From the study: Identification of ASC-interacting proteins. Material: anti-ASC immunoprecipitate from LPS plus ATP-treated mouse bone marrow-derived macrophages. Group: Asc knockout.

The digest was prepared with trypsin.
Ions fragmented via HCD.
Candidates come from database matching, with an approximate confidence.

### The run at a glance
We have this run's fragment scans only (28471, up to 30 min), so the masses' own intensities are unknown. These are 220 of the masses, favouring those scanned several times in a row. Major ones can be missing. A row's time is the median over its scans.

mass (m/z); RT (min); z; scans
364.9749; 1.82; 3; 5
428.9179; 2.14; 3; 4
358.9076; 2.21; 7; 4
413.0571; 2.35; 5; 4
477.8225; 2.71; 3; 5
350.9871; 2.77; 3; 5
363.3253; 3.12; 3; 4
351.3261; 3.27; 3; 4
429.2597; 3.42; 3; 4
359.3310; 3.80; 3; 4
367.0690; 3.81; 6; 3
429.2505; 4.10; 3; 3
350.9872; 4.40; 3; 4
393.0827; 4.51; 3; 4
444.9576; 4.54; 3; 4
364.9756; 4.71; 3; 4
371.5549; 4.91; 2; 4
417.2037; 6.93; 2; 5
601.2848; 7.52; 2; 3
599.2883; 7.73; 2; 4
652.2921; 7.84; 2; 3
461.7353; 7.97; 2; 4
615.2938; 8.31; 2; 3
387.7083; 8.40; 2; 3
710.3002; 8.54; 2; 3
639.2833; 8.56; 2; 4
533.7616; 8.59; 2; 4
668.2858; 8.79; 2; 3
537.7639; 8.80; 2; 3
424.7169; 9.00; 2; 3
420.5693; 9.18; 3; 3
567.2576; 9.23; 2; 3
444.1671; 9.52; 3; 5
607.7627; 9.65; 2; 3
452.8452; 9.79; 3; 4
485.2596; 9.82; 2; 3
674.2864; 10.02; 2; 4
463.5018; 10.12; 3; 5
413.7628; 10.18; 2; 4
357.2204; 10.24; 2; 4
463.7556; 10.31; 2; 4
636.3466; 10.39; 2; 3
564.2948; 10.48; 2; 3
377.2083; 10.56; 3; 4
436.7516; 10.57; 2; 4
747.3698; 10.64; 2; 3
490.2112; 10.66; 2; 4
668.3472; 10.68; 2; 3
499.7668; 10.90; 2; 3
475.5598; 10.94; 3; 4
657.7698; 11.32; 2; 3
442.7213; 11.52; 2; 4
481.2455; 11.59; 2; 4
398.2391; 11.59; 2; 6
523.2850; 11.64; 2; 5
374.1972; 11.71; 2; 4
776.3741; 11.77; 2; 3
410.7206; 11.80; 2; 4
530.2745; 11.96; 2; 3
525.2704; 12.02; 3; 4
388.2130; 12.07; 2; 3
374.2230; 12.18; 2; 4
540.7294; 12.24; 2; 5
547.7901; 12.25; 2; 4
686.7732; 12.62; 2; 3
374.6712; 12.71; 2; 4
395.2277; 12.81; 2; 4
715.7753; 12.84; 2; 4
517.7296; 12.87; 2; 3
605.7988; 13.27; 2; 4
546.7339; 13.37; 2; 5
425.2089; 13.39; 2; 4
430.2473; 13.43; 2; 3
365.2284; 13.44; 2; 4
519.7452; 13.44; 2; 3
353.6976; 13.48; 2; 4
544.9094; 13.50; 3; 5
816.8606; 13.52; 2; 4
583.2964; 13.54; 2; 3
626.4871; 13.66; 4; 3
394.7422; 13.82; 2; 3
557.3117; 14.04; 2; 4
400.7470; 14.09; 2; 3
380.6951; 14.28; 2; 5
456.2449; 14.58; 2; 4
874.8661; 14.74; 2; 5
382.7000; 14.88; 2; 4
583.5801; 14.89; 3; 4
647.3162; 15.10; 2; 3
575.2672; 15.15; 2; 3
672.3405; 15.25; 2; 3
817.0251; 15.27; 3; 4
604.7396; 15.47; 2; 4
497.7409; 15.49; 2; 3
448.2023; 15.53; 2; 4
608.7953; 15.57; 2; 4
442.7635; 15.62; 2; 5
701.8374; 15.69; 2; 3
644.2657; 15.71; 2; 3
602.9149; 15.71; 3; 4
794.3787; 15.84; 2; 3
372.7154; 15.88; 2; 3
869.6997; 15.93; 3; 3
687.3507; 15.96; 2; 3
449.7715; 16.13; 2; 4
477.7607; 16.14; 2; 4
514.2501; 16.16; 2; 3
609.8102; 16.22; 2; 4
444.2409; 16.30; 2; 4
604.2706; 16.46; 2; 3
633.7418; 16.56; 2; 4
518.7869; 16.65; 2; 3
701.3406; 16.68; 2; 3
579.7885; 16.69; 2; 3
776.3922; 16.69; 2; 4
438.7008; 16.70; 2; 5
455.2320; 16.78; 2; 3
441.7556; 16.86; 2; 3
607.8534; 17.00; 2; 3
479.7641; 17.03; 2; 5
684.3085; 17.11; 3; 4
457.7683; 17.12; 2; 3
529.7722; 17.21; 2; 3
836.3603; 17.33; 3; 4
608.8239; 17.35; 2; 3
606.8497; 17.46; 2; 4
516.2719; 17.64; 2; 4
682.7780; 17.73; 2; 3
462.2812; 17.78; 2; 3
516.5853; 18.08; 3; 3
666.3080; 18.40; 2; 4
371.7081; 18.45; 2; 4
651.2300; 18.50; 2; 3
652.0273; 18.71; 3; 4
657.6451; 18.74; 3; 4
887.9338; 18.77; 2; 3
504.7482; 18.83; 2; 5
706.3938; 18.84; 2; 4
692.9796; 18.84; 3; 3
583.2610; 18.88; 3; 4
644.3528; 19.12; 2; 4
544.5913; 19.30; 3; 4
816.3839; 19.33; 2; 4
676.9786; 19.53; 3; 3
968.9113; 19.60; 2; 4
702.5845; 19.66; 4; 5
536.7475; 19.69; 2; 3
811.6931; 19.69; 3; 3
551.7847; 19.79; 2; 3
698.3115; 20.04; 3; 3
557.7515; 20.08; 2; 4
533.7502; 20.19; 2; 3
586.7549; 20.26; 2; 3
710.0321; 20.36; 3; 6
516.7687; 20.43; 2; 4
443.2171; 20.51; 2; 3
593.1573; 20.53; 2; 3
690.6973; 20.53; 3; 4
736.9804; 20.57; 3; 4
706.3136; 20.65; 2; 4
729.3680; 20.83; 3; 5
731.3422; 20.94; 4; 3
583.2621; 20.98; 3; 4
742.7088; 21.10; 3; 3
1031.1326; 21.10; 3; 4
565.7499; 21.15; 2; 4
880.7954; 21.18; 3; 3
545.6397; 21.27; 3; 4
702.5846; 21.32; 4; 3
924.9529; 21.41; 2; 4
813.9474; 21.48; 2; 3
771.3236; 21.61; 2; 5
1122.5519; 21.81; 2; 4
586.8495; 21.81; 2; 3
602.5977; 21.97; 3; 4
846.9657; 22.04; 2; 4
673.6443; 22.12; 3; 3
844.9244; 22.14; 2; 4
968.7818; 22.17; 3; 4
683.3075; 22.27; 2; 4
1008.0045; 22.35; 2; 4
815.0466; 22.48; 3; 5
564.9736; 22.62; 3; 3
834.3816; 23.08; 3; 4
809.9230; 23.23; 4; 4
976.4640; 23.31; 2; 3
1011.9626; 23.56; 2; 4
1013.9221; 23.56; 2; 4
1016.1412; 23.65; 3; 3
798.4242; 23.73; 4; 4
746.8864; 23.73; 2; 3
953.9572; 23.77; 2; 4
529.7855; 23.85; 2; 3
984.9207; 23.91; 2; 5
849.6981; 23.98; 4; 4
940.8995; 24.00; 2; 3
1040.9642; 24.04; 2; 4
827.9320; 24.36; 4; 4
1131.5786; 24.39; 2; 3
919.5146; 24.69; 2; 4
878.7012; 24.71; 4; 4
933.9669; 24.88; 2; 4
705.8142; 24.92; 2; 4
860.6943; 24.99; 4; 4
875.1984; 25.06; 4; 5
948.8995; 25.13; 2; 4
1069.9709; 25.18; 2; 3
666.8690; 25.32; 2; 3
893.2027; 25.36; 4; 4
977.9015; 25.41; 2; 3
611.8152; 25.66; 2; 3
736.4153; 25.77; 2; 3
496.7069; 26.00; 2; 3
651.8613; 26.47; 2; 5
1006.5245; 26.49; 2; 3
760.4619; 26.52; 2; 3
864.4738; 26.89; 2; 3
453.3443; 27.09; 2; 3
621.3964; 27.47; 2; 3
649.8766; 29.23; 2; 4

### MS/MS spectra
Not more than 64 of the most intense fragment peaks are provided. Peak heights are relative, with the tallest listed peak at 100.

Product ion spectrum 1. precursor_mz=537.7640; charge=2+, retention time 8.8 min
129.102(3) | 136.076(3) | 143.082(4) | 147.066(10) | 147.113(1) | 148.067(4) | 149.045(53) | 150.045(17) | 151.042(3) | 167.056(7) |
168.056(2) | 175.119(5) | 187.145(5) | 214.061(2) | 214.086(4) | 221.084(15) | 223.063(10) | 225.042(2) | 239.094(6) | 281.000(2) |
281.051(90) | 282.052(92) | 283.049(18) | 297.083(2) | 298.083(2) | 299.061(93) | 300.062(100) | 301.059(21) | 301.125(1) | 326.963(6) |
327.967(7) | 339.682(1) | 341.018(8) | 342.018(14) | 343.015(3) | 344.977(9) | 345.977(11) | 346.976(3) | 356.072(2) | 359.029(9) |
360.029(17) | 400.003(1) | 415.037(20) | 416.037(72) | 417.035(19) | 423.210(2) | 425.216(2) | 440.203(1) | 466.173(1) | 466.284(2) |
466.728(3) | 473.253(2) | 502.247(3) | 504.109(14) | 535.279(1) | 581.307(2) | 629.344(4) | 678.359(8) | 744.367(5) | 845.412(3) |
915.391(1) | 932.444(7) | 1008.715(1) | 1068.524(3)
Marked peaks: 175.12 -> y(1) +R, 466.28 -> y(3) +YK, 629.34 -> y(4) +Y, 744.37 -> y(5) +D, 845.41 -> y(6) +T, 423.21 -> y(6)++, 932.44 -> y(7) +S, 466.73 -> y(7)++, 502.25 -> y(8)++ +A, 143.08 -> b(2) +AA, 136.08 -> immonium Y
Sequences that fit:
1) AASTDYYKR (90%)

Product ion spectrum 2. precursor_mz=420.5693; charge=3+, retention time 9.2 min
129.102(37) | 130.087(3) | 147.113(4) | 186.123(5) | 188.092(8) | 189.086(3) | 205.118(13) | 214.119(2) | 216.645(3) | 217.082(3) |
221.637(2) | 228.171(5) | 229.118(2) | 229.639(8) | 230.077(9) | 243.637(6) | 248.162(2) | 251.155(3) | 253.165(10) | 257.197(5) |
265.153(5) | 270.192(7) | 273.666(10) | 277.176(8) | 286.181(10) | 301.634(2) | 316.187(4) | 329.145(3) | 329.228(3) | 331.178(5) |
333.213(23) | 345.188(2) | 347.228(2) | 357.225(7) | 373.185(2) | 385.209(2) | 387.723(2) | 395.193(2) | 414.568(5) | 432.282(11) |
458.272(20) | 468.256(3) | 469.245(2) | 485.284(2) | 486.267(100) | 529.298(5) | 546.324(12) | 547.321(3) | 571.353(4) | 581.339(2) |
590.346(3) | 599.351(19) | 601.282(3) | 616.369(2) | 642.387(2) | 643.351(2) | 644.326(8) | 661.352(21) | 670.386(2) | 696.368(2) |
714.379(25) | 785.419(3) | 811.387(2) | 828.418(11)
Marked peaks: 147.11 -> y(1) +K, 661.35 -> y(5), 331.18 -> y(5)++, 387.72 -> y(6)++ +L, 357.23 -> b(3) +LSR, 486.27 -> b(4) +E, 243.64 -> b(4)++, 599.35 -> b(5) +L, 129.10 -> y(1)-H2O, 130.09 -> y(1)-NH3, 644.33 -> y(5)-NH3, 468.26 -> b(4)-H2O, 469.25 -> b(4)-NH3, 581.34 -> b(5)-H2O, 329.23 -> a(3), 458.27 -> a(4), 571.35 -> a(5), 414.57 -> prec-H2O+++, 373.19 -> internal SRE
Sequences that fit:
1) LSRELQEKEK (75%)
2) LRSELQEKEK (15%)
Two adjacent residues could be the other way round.

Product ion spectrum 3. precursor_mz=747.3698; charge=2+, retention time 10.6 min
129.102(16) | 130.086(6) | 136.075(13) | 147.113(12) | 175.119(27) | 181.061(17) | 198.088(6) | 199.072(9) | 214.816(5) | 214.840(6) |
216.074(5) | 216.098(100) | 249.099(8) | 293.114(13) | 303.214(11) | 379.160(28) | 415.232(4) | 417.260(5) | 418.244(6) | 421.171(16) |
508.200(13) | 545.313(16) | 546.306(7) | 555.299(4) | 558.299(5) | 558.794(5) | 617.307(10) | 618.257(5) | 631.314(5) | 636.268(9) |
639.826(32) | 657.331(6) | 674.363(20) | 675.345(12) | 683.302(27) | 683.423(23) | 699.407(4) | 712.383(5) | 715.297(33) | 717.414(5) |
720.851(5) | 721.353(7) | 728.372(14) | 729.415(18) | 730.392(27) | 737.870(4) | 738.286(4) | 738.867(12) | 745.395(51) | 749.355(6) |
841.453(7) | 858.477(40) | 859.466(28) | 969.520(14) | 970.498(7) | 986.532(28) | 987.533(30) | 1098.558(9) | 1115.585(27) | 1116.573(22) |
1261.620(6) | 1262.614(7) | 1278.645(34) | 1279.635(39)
Marked peaks: 147.11 -> y(1) +K, 303.21 -> y(2) +R, 417.26 -> y(3) +N, 545.31 -> y(4) +Q, 674.36 -> y(5) +E, 745.40 -> y(6) +A, 858.48 -> y(7) +L, 986.53 -> y(8) +Q, 1115.59 -> y(9) +E, 558.30 -> y(9)++, 1278.65 -> y(10) +Y, 639.83 -> y(10)++, 216.10 -> b(2) +SQ, 379.16 -> b(3) +Y, 508.20 -> b(4) +E, 636.27 -> b(5) +Q, 749.36 -> b(6) +L, 129.10 -> y(1)-H2O, 130.09 -> y(1)-NH3, 657.33 -> y(5)-NH3, 728.37 -> y(6)-NH3, 841.45 -> y(7)-NH3, 969.52 -> y(8)-NH3, 1098.56 -> y(9)-NH3, 1261.62 -> y(10)-NH3, 631.31 -> y(10)-NH3++, 198.09 -> b(2)-H2O, 199.07 -> b(2)-NH3, 618.26 -> b(5)-H2O, 721.35 -> a(6), 738.87 -> prec-NH3++, 293.11 -> internal YE, 421.17 -> internal QYE, 136.08 -> immonium Y, 987.53 -> y(8) isotope, 1262.61 -> y(10)-NH3 isotope
Sequences that fit:
1) SQYEQLAEQNRK (99%)

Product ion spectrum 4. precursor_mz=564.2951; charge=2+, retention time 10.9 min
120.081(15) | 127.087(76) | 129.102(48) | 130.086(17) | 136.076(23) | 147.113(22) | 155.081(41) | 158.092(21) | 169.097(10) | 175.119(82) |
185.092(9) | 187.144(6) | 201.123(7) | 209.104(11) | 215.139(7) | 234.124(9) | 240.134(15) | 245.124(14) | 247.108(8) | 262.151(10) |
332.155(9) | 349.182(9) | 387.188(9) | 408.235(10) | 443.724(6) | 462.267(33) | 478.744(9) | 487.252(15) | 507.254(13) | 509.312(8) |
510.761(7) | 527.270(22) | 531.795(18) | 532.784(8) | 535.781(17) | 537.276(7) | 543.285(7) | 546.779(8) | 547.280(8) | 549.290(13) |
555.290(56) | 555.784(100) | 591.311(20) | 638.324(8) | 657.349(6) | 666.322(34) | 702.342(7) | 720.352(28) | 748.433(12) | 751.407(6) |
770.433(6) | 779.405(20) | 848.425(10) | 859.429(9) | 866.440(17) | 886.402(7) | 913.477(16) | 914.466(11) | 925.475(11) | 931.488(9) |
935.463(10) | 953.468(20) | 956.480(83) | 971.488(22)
Marked peaks: 175.12 -> y(1) +R, 262.15 -> y(2) +S, 349.18 -> y(3) +S, 462.27 -> y(4) +L, 591.31 -> y(5) +E, 720.35 -> y(6) +E, 487.25 -> y(8)++ +PR, 535.78 -> y(9)++ +P, 155.08 -> b(2) +GP, 408.24 -> b(4) +PR, 537.28 -> b(5) +E, 666.32 -> b(6) +E, 779.41 -> b(7) +L, 866.44 -> b(8) +S, 953.47 -> b(9) +S, 158.09 -> y(1)-NH3, 245.12 -> y(2)-NH3, 332.16 -> y(3)-NH3, 702.34 -> y(6)-H2O, 859.43 -> y(7)-NH3, 956.48 -> y(8)-NH3, 478.74 -> y(8)-NH3++, 527.27 -> y(9)-NH3++, 234.12 -> b(3)-H2O, 848.43 -> b(8)-H2O, 935.46 -> b(9)-H2O, 127.09 -> a(2), 638.32 -> a(6), 751.41 -> a(7), 925.48 -> a(9), 555.29 -> prec-H2O++, 555.78 -> prec-NH3++, 201.12 -> internal LS
Sequences that fit:
1) GPPREELSSR (99%)

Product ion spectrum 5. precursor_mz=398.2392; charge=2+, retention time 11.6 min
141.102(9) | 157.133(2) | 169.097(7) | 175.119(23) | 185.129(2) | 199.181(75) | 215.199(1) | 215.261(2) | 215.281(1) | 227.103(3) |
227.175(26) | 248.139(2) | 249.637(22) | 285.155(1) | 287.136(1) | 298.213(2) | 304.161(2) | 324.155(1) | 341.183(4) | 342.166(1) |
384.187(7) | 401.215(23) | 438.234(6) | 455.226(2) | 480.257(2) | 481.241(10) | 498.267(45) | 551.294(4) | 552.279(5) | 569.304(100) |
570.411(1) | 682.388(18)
Marked peaks: 175.12 -> y(1) +R, 304.16 -> y(2) +E, 401.22 -> y(3) +P, 498.27 -> y(4) +P, 249.64 -> y(4)++, 569.30 -> y(5) +A, 285.16 -> y(5)++, 682.39 -> y(6) +I, 227.18 -> b(2) +II, 298.21 -> b(3) +A, 287.14 -> y(2)-NH3, 384.19 -> y(3)-NH3, 480.26 -> y(4)-H2O, 481.24 -> y(4)-NH3, 551.29 -> y(5)-H2O, 552.28 -> y(5)-NH3, 199.18 -> a(2), 141.10 -> internal AP-CO, 157.13 -> internal IA-CO, 169.10 -> internal AP, 185.13 -> internal IA, 227.10 -> internal PE, 324.16 -> internal PPE
Sequences that fit:
1) IIAPPER (99%)

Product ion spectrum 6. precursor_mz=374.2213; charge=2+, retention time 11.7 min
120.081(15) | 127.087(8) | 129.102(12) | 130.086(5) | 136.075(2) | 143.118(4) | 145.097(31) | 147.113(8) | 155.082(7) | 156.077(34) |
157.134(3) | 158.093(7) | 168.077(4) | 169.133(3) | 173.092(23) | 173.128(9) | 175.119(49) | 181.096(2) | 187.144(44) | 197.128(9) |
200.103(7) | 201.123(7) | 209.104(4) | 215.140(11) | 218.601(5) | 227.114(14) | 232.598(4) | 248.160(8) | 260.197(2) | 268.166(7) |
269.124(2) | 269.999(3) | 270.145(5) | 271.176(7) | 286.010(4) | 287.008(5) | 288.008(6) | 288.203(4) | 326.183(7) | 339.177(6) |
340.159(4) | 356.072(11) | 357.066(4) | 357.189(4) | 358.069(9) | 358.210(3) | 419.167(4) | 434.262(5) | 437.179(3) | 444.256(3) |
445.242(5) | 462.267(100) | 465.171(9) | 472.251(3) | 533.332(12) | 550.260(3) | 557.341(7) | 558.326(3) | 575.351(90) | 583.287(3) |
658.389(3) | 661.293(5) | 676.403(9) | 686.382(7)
Marked peaks: 175.12 -> y(1) +R, 288.20 -> y(2) +I, 462.27 -> y(4) +SS, 575.35 -> y(5) +L, 676.40 -> y(6) +T, 173.09 -> b(2) +AT, 158.09 -> y(1)-NH3, 271.18 -> y(2)-NH3, 358.21 -> y(3)-NH3, 444.26 -> y(4)-H2O, 445.24 -> y(4)-NH3, 557.34 -> y(5)-H2O, 558.33 -> y(5)-NH3, 658.39 -> y(6)-H2O, 155.08 -> b(2)-H2O, 268.17 -> b(3)-H2O, 145.10 -> a(2), 173.13 -> internal LS-CO, 187.14 -> internal TL-CO, 197.13 -> internal TL-H2O, 201.12 -> internal LS, 215.14 -> internal TL
Sequences that fit:
1) ATLSSIR (95%)

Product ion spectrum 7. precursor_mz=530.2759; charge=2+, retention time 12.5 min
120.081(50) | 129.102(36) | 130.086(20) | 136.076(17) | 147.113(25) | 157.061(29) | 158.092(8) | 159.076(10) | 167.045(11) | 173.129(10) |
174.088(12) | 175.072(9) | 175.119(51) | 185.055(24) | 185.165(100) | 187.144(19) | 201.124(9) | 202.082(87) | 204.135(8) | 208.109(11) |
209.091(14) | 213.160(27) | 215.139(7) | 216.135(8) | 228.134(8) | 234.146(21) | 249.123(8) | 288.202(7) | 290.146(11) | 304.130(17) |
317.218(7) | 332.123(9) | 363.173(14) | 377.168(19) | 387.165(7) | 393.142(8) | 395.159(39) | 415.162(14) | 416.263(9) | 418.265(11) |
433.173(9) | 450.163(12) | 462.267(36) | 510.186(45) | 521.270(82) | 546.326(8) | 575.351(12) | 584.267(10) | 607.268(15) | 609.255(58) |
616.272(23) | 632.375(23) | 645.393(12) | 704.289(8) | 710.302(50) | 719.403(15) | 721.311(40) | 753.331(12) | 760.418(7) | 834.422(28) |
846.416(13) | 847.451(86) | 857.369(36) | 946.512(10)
Marked peaks: 175.12 -> y(1) +R, 288.20 -> y(2) +I, 462.27 -> y(4) +SS, 575.35 -> y(5) +I, 632.38 -> y(6) +G, 719.40 -> y(7) +S, 834.42 -> y(8) +D, 158.09 -> y(1)-NH3, 208.11 -> b(2)-H2O, 209.09 -> b(2)-NH3, 521.27 -> prec-H2O++
Sequences that fit:
1) QPDSGISSIR (99%)
Further peaks fit a co-eluting peptide: LVSDVQTAVK, charge 2, m/z 530.31; its peaks: 147.11 -> y(1), 213.16 -> b(2), 317.22 -> y(3), 418.27 -> y(4), 546.33 -> y(5), 645.39 -> y(6), 760.42 -> y(7), 847.45 -> y(8)

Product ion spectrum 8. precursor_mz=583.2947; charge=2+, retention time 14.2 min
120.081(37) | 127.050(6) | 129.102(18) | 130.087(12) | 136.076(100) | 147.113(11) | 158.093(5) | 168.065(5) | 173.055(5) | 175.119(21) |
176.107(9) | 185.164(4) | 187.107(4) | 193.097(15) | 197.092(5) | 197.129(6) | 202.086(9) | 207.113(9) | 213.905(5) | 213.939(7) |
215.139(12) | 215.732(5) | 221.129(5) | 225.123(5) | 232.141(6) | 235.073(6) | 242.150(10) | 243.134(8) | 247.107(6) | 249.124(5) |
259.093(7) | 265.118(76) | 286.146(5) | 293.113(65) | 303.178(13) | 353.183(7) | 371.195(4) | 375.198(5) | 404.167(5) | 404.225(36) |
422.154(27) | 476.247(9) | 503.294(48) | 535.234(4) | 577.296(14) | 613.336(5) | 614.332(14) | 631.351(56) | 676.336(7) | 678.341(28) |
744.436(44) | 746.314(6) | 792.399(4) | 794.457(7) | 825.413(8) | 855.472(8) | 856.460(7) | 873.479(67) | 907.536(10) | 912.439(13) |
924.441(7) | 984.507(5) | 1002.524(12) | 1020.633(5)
Marked peaks: 175.12 -> y(1) +R, 232.14 -> y(2) +G, 303.18 -> y(3) +A, 404.23 -> y(4) +T, 503.29 -> y(5) +V, 631.35 -> y(6) +Q, 744.44 -> y(7) +L, 873.48 -> y(8) +E, 1002.52 -> y(9) +E, 293.11 -> b(2) +YE, 422.15 -> b(3) +E, 535.23 -> b(4) +L, 158.09 -> y(1)-NH3, 613.34 -> y(6)-H2O, 614.33 -> y(6)-NH3, 855.47 -> y(8)-H2O, 856.46 -> y(8)-NH3, 984.51 -> y(9)-H2O, 265.12 -> a(2), 215.14 -> internal EL-CO, 225.12 -> internal EL-H2O, 242.15 -> internal LQ, 243.13 -> internal EL, 259.09 -> internal EE, 353.18 -> internal ELQ-H2O, 371.20 -> internal ELQ, 136.08 -> immonium Y
Sequences that fit:
1) YEELQVTAGR (99%)

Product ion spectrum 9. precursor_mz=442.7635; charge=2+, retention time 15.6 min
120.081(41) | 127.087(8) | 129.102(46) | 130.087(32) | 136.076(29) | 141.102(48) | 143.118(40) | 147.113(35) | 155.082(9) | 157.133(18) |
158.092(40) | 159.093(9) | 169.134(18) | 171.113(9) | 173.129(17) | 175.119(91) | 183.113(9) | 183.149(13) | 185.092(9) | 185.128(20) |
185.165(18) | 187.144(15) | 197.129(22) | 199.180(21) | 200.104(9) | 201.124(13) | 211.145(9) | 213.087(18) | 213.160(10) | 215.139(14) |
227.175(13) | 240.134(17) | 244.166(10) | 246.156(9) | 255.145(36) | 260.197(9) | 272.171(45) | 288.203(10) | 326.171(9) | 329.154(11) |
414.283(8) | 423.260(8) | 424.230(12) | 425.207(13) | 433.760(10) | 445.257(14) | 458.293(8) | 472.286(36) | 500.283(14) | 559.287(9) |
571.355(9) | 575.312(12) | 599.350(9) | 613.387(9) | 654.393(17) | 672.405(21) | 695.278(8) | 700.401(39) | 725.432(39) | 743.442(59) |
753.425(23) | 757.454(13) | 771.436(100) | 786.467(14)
Marked peaks: 175.12 -> y(1) +R, 288.20 -> y(2) +I, 500.28 -> y(4) +DP, 599.35 -> y(5) +V, 700.40 -> y(6) +T, 185.13 -> b(2) +AI, 158.09 -> y(1)-NH3, 157.13 -> a(2), 433.76 -> prec-H2O++
Sequences that fit:
1) AITVDPIR (90%)

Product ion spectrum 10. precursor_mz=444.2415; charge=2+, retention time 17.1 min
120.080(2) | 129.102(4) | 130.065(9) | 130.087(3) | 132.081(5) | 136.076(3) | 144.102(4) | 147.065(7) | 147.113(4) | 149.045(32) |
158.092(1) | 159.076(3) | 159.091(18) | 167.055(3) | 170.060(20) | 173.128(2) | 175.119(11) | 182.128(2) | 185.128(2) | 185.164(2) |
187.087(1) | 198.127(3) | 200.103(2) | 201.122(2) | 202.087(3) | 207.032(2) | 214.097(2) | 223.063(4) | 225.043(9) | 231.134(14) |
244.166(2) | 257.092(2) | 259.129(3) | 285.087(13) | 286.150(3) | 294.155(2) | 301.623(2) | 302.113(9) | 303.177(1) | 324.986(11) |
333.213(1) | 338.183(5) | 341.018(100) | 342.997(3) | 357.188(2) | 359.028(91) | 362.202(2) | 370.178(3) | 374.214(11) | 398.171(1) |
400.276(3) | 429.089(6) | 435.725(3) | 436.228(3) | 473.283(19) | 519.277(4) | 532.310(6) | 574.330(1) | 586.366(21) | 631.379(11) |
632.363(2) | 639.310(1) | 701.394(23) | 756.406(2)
Marked peaks: 175.12 -> y(1) +R, 303.18 -> y(2) +Q, 374.21 -> y(3) +A, 473.28 -> y(4) +V, 586.37 -> y(5) +I, 701.39 -> y(6) +D, 302.11 -> b(2) +WD, 158.09 -> y(1)-NH3, 286.15 -> y(2)-NH3, 357.19 -> y(3)-NH3, 435.73 -> prec-NH3++, 159.09 -> immonium W
Sequences that fit:
1) WDIVAQR (99%)

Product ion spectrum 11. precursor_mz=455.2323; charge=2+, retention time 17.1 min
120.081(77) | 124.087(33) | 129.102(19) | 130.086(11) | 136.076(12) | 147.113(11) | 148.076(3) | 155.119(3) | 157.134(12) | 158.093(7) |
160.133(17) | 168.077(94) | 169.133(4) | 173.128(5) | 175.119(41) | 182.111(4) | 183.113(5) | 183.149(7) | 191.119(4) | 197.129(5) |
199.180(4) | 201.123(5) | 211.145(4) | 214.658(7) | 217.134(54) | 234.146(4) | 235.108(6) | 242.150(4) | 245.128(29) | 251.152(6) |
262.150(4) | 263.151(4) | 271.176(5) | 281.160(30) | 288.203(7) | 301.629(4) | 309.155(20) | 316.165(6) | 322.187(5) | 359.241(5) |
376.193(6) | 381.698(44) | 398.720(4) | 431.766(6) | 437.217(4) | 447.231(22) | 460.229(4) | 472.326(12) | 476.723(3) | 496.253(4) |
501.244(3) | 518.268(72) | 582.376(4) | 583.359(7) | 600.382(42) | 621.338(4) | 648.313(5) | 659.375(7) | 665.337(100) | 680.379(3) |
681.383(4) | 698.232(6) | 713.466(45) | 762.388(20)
Marked peaks: 175.12 -> y(1) +R, 262.15 -> y(2) +S, 376.19 -> y(3) +N, 447.23 -> y(4) +A, 518.27 -> y(5) +A, 665.34 -> y(6) +F, 762.39 -> y(7) +P, 381.70 -> y(7)++, 245.13 -> b(2) +FP, 648.31 -> b(6), 158.09 -> y(1)-NH3, 501.24 -> y(5)-NH3, 217.13 -> a(2), 316.17 -> internal PFA, 120.08 -> immonium F
Sequences that fit:
1) FPFAANSR (99%)

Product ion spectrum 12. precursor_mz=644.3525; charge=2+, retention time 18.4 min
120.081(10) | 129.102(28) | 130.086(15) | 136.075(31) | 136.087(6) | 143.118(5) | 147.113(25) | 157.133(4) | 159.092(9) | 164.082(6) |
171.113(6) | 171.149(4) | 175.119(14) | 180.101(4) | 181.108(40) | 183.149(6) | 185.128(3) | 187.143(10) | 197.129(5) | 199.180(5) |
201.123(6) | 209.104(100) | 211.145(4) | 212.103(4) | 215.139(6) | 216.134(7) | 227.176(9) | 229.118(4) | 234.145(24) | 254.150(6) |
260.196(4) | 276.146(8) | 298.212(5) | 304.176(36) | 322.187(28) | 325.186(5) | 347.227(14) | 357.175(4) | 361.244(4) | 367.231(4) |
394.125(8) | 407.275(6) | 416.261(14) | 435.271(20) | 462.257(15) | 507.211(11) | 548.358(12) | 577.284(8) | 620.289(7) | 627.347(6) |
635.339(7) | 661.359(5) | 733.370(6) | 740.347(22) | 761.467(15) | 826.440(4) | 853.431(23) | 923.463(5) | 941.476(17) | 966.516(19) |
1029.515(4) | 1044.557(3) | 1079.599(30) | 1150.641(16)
Marked peaks: 147.11 -> y(1) +K, 234.15 -> y(2) +S, 347.23 -> y(3) +L, 462.26 -> y(4) +D, 577.28 -> y(5) +D, 740.35 -> y(6) +Y, 853.43 -> y(7) +I, 966.52 -> y(8) +I, 1079.60 -> y(9) +L, 1150.64 -> y(10) +A, 209.10 -> b(2) +HA, 322.19 -> b(3) +L, 435.27 -> b(4) +I, 548.36 -> b(5) +I, 826.44 -> b(7) +YD, 941.48 -> b(8) +D, 129.10 -> y(1)-H2O, 130.09 -> y(1)-NH3, 216.13 -> y(2)-H2O, 304.18 -> b(3)-H2O, 923.46 -> b(8)-H2O, 181.11 -> a(2), 407.28 -> a(4), 157.13 -> internal AL-CO, 185.13 -> internal AL, 199.18 -> internal LI-CO, 201.12 -> internal LS, 227.18 -> internal LI, 229.12 -> internal DL, 298.21 -> internal ALI, 394.13 -> internal YDD, 507.21 -> internal IYDD, 136.08 -> immonium Y
Sequences that fit:
1) HALIIYDDLSK (99%)

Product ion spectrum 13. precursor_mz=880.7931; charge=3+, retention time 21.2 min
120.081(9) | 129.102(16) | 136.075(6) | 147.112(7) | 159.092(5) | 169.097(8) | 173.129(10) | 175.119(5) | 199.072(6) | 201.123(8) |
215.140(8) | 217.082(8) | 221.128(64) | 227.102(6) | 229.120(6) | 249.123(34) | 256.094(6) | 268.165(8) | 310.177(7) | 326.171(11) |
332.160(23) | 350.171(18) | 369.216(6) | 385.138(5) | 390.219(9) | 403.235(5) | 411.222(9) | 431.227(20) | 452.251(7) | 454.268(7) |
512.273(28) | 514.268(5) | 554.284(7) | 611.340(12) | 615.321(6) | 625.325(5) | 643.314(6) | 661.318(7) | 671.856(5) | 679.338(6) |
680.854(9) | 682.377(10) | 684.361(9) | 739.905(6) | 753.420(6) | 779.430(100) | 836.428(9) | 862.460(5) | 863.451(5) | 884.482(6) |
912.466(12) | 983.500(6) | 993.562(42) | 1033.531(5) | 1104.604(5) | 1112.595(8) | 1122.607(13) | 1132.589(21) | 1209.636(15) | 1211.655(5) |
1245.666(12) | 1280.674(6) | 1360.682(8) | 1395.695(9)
Marked peaks: 147.11 -> y(1) +K, 310.18 -> y(2) +Y, 411.22 -> y(3) +T, 512.27 -> y(4) +T, 611.34 -> y(5) +V, 682.38 -> y(6) +A, 779.43 -> y(7) +P, 390.22 -> y(7)++, 993.56 -> y(9) +LT, 1122.61 -> y(10) +E, 1209.64 -> y(11) +S, 1280.67 -> y(12) +A, 1395.70 -> y(13) +D, 249.12 -> b(2) +TF, 350.17 -> b(3) +T, 1132.59 -> b(10), 1245.67 -> b(11) +I, 680.85 -> b(12)++ +D, 129.10 -> y(1)-H2O, 862.46 -> y(8)-H2O, 863.45 -> y(8)-NH3, 1104.60 -> y(10)-H2O, 332.16 -> b(3)-H2O, 431.23 -> b(4)-H2O, 661.32 -> b(6)-H2O, 221.13 -> a(2), 169.10 -> internal PA, 173.13 -> internal TV-CO, 199.07 -> internal SE-H2O, 201.12 -> internal TV, 215.14 -> internal LT, 217.08 -> internal SE, 227.10 -> internal PE, 229.12 -> internal EV, 268.17 -> internal PAV, 326.17 -> internal PEV, 369.22 -> internal TPAV, 454.27 -> internal KPEV, 554.28 -> internal PEVID, 120.08 -> immonium F, 136.08 -> immonium Y
Sequences that fit:
1) TFTVTEKPEVIDASELTPAVTTYK (99%)

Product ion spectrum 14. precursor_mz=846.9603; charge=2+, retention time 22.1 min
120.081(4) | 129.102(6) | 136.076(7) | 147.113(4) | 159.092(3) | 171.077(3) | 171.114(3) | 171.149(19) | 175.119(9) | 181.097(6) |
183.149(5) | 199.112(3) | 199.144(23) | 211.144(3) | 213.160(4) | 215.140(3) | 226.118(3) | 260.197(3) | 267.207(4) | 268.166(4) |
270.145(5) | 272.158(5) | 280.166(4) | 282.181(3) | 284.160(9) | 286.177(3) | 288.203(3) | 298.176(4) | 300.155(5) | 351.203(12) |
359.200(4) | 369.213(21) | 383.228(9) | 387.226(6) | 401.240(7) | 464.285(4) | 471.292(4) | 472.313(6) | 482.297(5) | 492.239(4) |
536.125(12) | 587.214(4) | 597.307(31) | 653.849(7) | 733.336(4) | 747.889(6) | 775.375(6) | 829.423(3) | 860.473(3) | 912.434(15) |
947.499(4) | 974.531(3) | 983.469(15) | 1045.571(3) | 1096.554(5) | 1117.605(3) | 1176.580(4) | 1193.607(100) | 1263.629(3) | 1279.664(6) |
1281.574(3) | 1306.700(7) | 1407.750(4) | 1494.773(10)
Marked peaks: 175.12 -> y(1) +R, 288.20 -> y(2) +L, 983.47 -> y(7), 492.24 -> y(7)++, 1096.55 -> y(8) +I, 1193.61 -> y(9) +P, 597.31 -> y(9)++, 1306.70 -> y(10) +L, 653.85 -> y(10)++, 1407.75 -> y(11) +T, 1494.77 -> y(12) +S, 747.89 -> y(12)++, 199.14 -> b(2) +VV, 286.18 -> b(3) +S, 387.23 -> b(4) +T, 1176.58 -> y(9)-NH3, 268.17 -> b(3)-H2O, 369.21 -> b(4)-H2O, 482.30 -> b(5)-H2O, 171.15 -> a(2), 183.15 -> internal LP-CO, 211.14 -> internal LP, 215.14 -> internal TL, 401.24 -> internal VSTL, 159.09 -> immonium W
Sequences that fit:
1) VVSTLPIT[+27.9949]HQDWLR (85%)

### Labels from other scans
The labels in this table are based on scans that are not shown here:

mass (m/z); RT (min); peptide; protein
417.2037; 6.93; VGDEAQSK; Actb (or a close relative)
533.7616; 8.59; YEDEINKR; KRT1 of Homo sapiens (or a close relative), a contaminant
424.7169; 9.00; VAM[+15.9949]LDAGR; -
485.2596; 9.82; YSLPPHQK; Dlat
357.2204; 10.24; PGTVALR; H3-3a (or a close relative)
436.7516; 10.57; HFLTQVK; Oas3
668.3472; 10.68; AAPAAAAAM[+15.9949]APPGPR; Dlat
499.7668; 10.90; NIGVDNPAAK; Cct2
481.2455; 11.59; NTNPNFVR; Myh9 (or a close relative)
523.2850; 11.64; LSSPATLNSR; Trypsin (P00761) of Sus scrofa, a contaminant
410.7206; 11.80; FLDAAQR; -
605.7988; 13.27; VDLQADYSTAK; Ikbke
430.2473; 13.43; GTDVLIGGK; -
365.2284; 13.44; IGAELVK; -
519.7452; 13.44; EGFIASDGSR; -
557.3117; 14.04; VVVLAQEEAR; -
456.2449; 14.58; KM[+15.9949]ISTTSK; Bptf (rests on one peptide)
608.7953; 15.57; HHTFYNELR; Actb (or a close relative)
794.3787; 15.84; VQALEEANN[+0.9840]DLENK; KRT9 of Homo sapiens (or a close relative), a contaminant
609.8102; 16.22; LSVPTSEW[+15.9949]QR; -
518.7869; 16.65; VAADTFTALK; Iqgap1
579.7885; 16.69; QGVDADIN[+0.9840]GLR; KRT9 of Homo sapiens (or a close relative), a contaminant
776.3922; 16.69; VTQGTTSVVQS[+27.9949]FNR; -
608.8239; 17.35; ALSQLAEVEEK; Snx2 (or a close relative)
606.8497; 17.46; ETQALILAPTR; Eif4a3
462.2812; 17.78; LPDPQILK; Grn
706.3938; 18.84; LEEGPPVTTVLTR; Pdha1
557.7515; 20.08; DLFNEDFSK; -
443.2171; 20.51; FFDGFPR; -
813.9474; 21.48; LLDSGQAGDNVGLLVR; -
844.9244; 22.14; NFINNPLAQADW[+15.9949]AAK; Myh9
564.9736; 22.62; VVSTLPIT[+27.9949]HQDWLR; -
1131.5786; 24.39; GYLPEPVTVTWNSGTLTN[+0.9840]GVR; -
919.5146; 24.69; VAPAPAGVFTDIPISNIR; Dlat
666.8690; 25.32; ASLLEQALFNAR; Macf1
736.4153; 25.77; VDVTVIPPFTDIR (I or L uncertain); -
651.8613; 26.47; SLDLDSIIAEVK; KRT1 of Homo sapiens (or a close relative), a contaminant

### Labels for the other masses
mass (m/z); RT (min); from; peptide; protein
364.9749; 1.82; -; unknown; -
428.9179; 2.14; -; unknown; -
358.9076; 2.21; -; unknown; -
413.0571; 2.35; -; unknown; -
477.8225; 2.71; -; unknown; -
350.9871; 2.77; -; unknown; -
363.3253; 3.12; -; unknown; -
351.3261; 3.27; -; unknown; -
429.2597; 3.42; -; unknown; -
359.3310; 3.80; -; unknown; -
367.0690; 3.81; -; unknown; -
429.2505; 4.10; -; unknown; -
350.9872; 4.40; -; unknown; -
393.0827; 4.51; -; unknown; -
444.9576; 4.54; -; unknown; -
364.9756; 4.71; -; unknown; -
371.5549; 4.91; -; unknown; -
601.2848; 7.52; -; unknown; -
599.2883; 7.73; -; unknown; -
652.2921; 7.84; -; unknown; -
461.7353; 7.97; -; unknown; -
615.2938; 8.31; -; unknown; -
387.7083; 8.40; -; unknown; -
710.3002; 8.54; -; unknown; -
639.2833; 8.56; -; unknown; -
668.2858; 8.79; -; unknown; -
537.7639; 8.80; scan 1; AASTDYYKR; Pdha1
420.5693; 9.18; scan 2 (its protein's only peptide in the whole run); LSRELQEKEK (uncertain); Pde4dip, if the peptide is right (rests on one peptide)
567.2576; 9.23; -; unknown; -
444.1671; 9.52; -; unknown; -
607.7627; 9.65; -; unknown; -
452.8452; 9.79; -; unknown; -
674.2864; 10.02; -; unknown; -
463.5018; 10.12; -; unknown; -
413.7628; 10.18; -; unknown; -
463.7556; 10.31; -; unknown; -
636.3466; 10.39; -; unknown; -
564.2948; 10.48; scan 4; GPPREELSSR; -
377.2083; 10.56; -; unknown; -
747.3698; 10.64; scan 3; SQYEQLAEQNRK; KRT10 of Homo sapiens (or a close relative), a contaminant
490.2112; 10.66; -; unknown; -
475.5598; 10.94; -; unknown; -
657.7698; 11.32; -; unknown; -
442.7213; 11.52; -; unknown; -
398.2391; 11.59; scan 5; IIAPPER; Actb (or a close relative)
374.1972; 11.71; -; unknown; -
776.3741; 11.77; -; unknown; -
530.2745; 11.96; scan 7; QPDSGISSIR; Rpn1
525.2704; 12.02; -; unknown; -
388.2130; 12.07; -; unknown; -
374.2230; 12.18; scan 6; ATLSSIR; Rpl28
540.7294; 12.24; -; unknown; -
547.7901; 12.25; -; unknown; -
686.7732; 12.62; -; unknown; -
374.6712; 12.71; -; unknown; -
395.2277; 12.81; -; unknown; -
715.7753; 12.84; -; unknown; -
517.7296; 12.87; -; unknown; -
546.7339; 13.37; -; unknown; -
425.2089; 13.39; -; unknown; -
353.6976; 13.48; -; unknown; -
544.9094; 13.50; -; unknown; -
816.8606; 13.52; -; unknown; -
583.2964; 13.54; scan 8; YEELQVTAGR; KRT6A of Homo sapiens (or a close relative), a contaminant
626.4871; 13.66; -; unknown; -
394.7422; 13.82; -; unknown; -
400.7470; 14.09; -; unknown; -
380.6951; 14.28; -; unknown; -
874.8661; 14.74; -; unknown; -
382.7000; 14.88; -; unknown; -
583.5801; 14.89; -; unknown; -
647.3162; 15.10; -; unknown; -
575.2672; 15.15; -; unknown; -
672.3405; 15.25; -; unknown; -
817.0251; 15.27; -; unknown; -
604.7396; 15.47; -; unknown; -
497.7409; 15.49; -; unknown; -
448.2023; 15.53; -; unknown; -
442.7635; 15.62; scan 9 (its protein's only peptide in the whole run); AITVDPIR; Nid2 (rests on one peptide)
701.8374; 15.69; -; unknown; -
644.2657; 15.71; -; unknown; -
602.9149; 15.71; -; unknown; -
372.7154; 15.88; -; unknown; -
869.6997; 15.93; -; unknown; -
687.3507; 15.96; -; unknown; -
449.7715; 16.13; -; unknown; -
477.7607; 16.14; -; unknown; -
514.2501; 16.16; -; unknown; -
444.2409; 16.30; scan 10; WDIVAQR; Oasl1
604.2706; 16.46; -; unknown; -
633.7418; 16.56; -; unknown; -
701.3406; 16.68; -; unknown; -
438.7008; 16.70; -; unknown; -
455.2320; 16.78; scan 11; FPFAANSR; Dld
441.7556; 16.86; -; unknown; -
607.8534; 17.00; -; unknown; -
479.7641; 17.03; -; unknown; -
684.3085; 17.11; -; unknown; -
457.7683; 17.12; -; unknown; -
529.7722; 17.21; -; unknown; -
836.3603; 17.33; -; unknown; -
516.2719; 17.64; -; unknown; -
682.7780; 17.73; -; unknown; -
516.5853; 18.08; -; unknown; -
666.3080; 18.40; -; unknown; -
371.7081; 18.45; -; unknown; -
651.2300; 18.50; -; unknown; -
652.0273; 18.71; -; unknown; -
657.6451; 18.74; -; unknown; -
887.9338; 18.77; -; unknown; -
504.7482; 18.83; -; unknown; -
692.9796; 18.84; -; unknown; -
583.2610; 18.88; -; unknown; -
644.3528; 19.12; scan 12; HALIIYDDLSK; Atp5f1a
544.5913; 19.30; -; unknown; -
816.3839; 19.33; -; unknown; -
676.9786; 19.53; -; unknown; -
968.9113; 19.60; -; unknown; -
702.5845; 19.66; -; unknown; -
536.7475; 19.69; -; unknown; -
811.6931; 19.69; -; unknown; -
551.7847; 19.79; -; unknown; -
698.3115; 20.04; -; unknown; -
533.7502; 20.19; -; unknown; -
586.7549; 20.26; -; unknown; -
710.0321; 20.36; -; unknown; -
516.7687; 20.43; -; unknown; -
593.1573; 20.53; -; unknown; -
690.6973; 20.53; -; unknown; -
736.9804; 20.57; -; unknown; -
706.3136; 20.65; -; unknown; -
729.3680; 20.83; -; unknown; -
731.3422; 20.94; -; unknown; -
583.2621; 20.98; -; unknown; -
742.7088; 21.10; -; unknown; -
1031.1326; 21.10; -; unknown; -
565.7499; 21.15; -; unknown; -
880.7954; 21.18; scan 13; TFTVTEKPEVIDASELTPAVTTYK; spg of Streptococcus sp., a contaminant
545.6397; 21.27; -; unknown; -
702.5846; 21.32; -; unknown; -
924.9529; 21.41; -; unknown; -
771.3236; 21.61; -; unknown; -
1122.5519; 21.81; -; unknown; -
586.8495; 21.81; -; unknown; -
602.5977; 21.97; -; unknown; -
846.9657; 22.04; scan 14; VVSTLPIT[+27.9949]HQDWLR; -
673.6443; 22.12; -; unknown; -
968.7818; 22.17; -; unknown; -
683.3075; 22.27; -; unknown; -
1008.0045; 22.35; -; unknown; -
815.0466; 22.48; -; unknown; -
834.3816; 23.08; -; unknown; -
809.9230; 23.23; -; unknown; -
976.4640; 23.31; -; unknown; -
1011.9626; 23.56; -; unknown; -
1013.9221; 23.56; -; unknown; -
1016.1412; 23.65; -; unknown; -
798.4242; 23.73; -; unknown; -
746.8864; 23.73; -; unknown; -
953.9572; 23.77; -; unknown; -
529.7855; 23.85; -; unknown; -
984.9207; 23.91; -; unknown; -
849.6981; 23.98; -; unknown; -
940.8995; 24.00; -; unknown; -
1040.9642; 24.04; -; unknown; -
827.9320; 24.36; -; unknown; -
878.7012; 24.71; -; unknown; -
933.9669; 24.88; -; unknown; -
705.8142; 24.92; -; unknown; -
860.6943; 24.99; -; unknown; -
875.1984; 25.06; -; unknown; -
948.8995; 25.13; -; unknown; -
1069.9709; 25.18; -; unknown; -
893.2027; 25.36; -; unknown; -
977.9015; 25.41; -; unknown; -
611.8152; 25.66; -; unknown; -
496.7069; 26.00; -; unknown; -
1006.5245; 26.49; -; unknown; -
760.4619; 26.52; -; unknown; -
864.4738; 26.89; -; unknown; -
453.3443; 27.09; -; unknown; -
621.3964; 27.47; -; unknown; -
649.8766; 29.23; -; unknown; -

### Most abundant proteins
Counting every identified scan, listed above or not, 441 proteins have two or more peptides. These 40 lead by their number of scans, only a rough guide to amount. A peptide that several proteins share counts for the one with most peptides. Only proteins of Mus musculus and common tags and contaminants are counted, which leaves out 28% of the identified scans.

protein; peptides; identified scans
Myosin-9 (Myh9, Q8VDD5); 155; 250
Actin, cytoplasmic 1 (Actb, P60710); 82; 192
Microtubule-actin cross-linking factor 1, isoforms 1/2/3/4 (Macf1, Q9QXZ0); 153; 159
Keratin, type II cytoskeletal 1 (KRT1, P04264, Homo sapiens), a common contaminant; 78; 143
Plectin (Plec, Q9QXS1); 128; 135
Filamin-A (Flna, Q8BTM8); 83; 95
Dihydrolipoyllysine-residue acetyltransferase component of pyruvate dehydrogenase complex, mitochondrial (Dlat, Q8BMF4); 45; 88
Keratin, type I cytoskeletal 9 (KRT9, P35527, Homo sapiens), a common contaminant; 45; 81
Pyruvate dehydrogenase E1 component subunit alpha, somatic form, mitochondrial (Pdha1, P35486); 35; 63
Keratin, type I cytoskeletal 10 (KRT10, P13645, Homo sapiens), a common contaminant; 36; 60
Pyruvate dehydrogenase E1 component subunit beta, mitochondrial (Pdhb, Q9D051); 26; 58
Trypsin (P00761, Sus scrofa), a common contaminant; 18; 56
Ras GTPase-activating-like protein IQGAP1 (Iqgap1, Q9JKF1); 48; 53
Coiled-coil domain-containing protein 88B (Ccdc88b, Q4QRL3); 43; 44
Vimentin (Vim, P20152); 33; 43
Keratin, type II cytoskeletal 2 epidermal (KRT2, P35908, Homo sapiens), a common contaminant; 37; 42
Cytoplasmic dynein 1 heavy chain 1 (Dync1h1, Q9JHU4); 40; 40
Unconventional myosin-Ic (Myo1c, Q9WTI7); 32; 34
Endoplasmic reticulum chaperone BiP (Hspa5, P20029); 24; 33
Unconventional myosin-XVIIIa (Myo18a, Q9JMH9); 31; 32
Unconventional myosin-Ig (Myo1g, Q5SUA5); 30; 32
Hornerin (HRNR, Q86YZ3, Homo sapiens), a common contaminant; 24; 30
Keratin, type II cytoskeletal 5 (KRT5, P13647, Homo sapiens), a common contaminant; 27; 29
Desmoplakin (Dsp, E9Q557); 27; 28
E3 ubiquitin-protein ligase RNF213 (Rnf213, E9Q555); 27; 27
Progranulin (Grn, P28798); 23; 27
Alpha-actinin-4 (Actn4, P57780); 26; 26
Unconventional myosin-Va (Myo5a, Q99104); 25; 26
Keratin, type I cytoskeletal 14 (KRT14, P02533, Homo sapiens), a common contaminant; 22; 26
Unconventional myosin-Ie (Myo1e, E9Q634); 25; 25
Gelsolin (Gsn, P13020); 20; 25
Myosin IF (Myo1f, Q8CG29); 24; 24
Clathrin heavy chain 1 (Cltc, Q68FD5); 23; 24
Protein flightless-1 homolog (Flii, Q9JJ28); 23; 23
Talin-1 (Tln1, P26039); 22; 23
Heat shock cognate 71 kDa protein (Hspa8, P63017); 20; 23
Albumin (ALB, P02769, Bos taurus), a common contaminant; 20; 22
Glyceraldehyde-3-phosphate dehydrogenase (Gapdh, P16858); 15; 22
Immunoglobulin G-binding protein A (spa, P38507, Staphylococcus aureus), a common contaminant; 14; 22
Tubulin beta-5 chain (Tubb5, P99024); 16; 21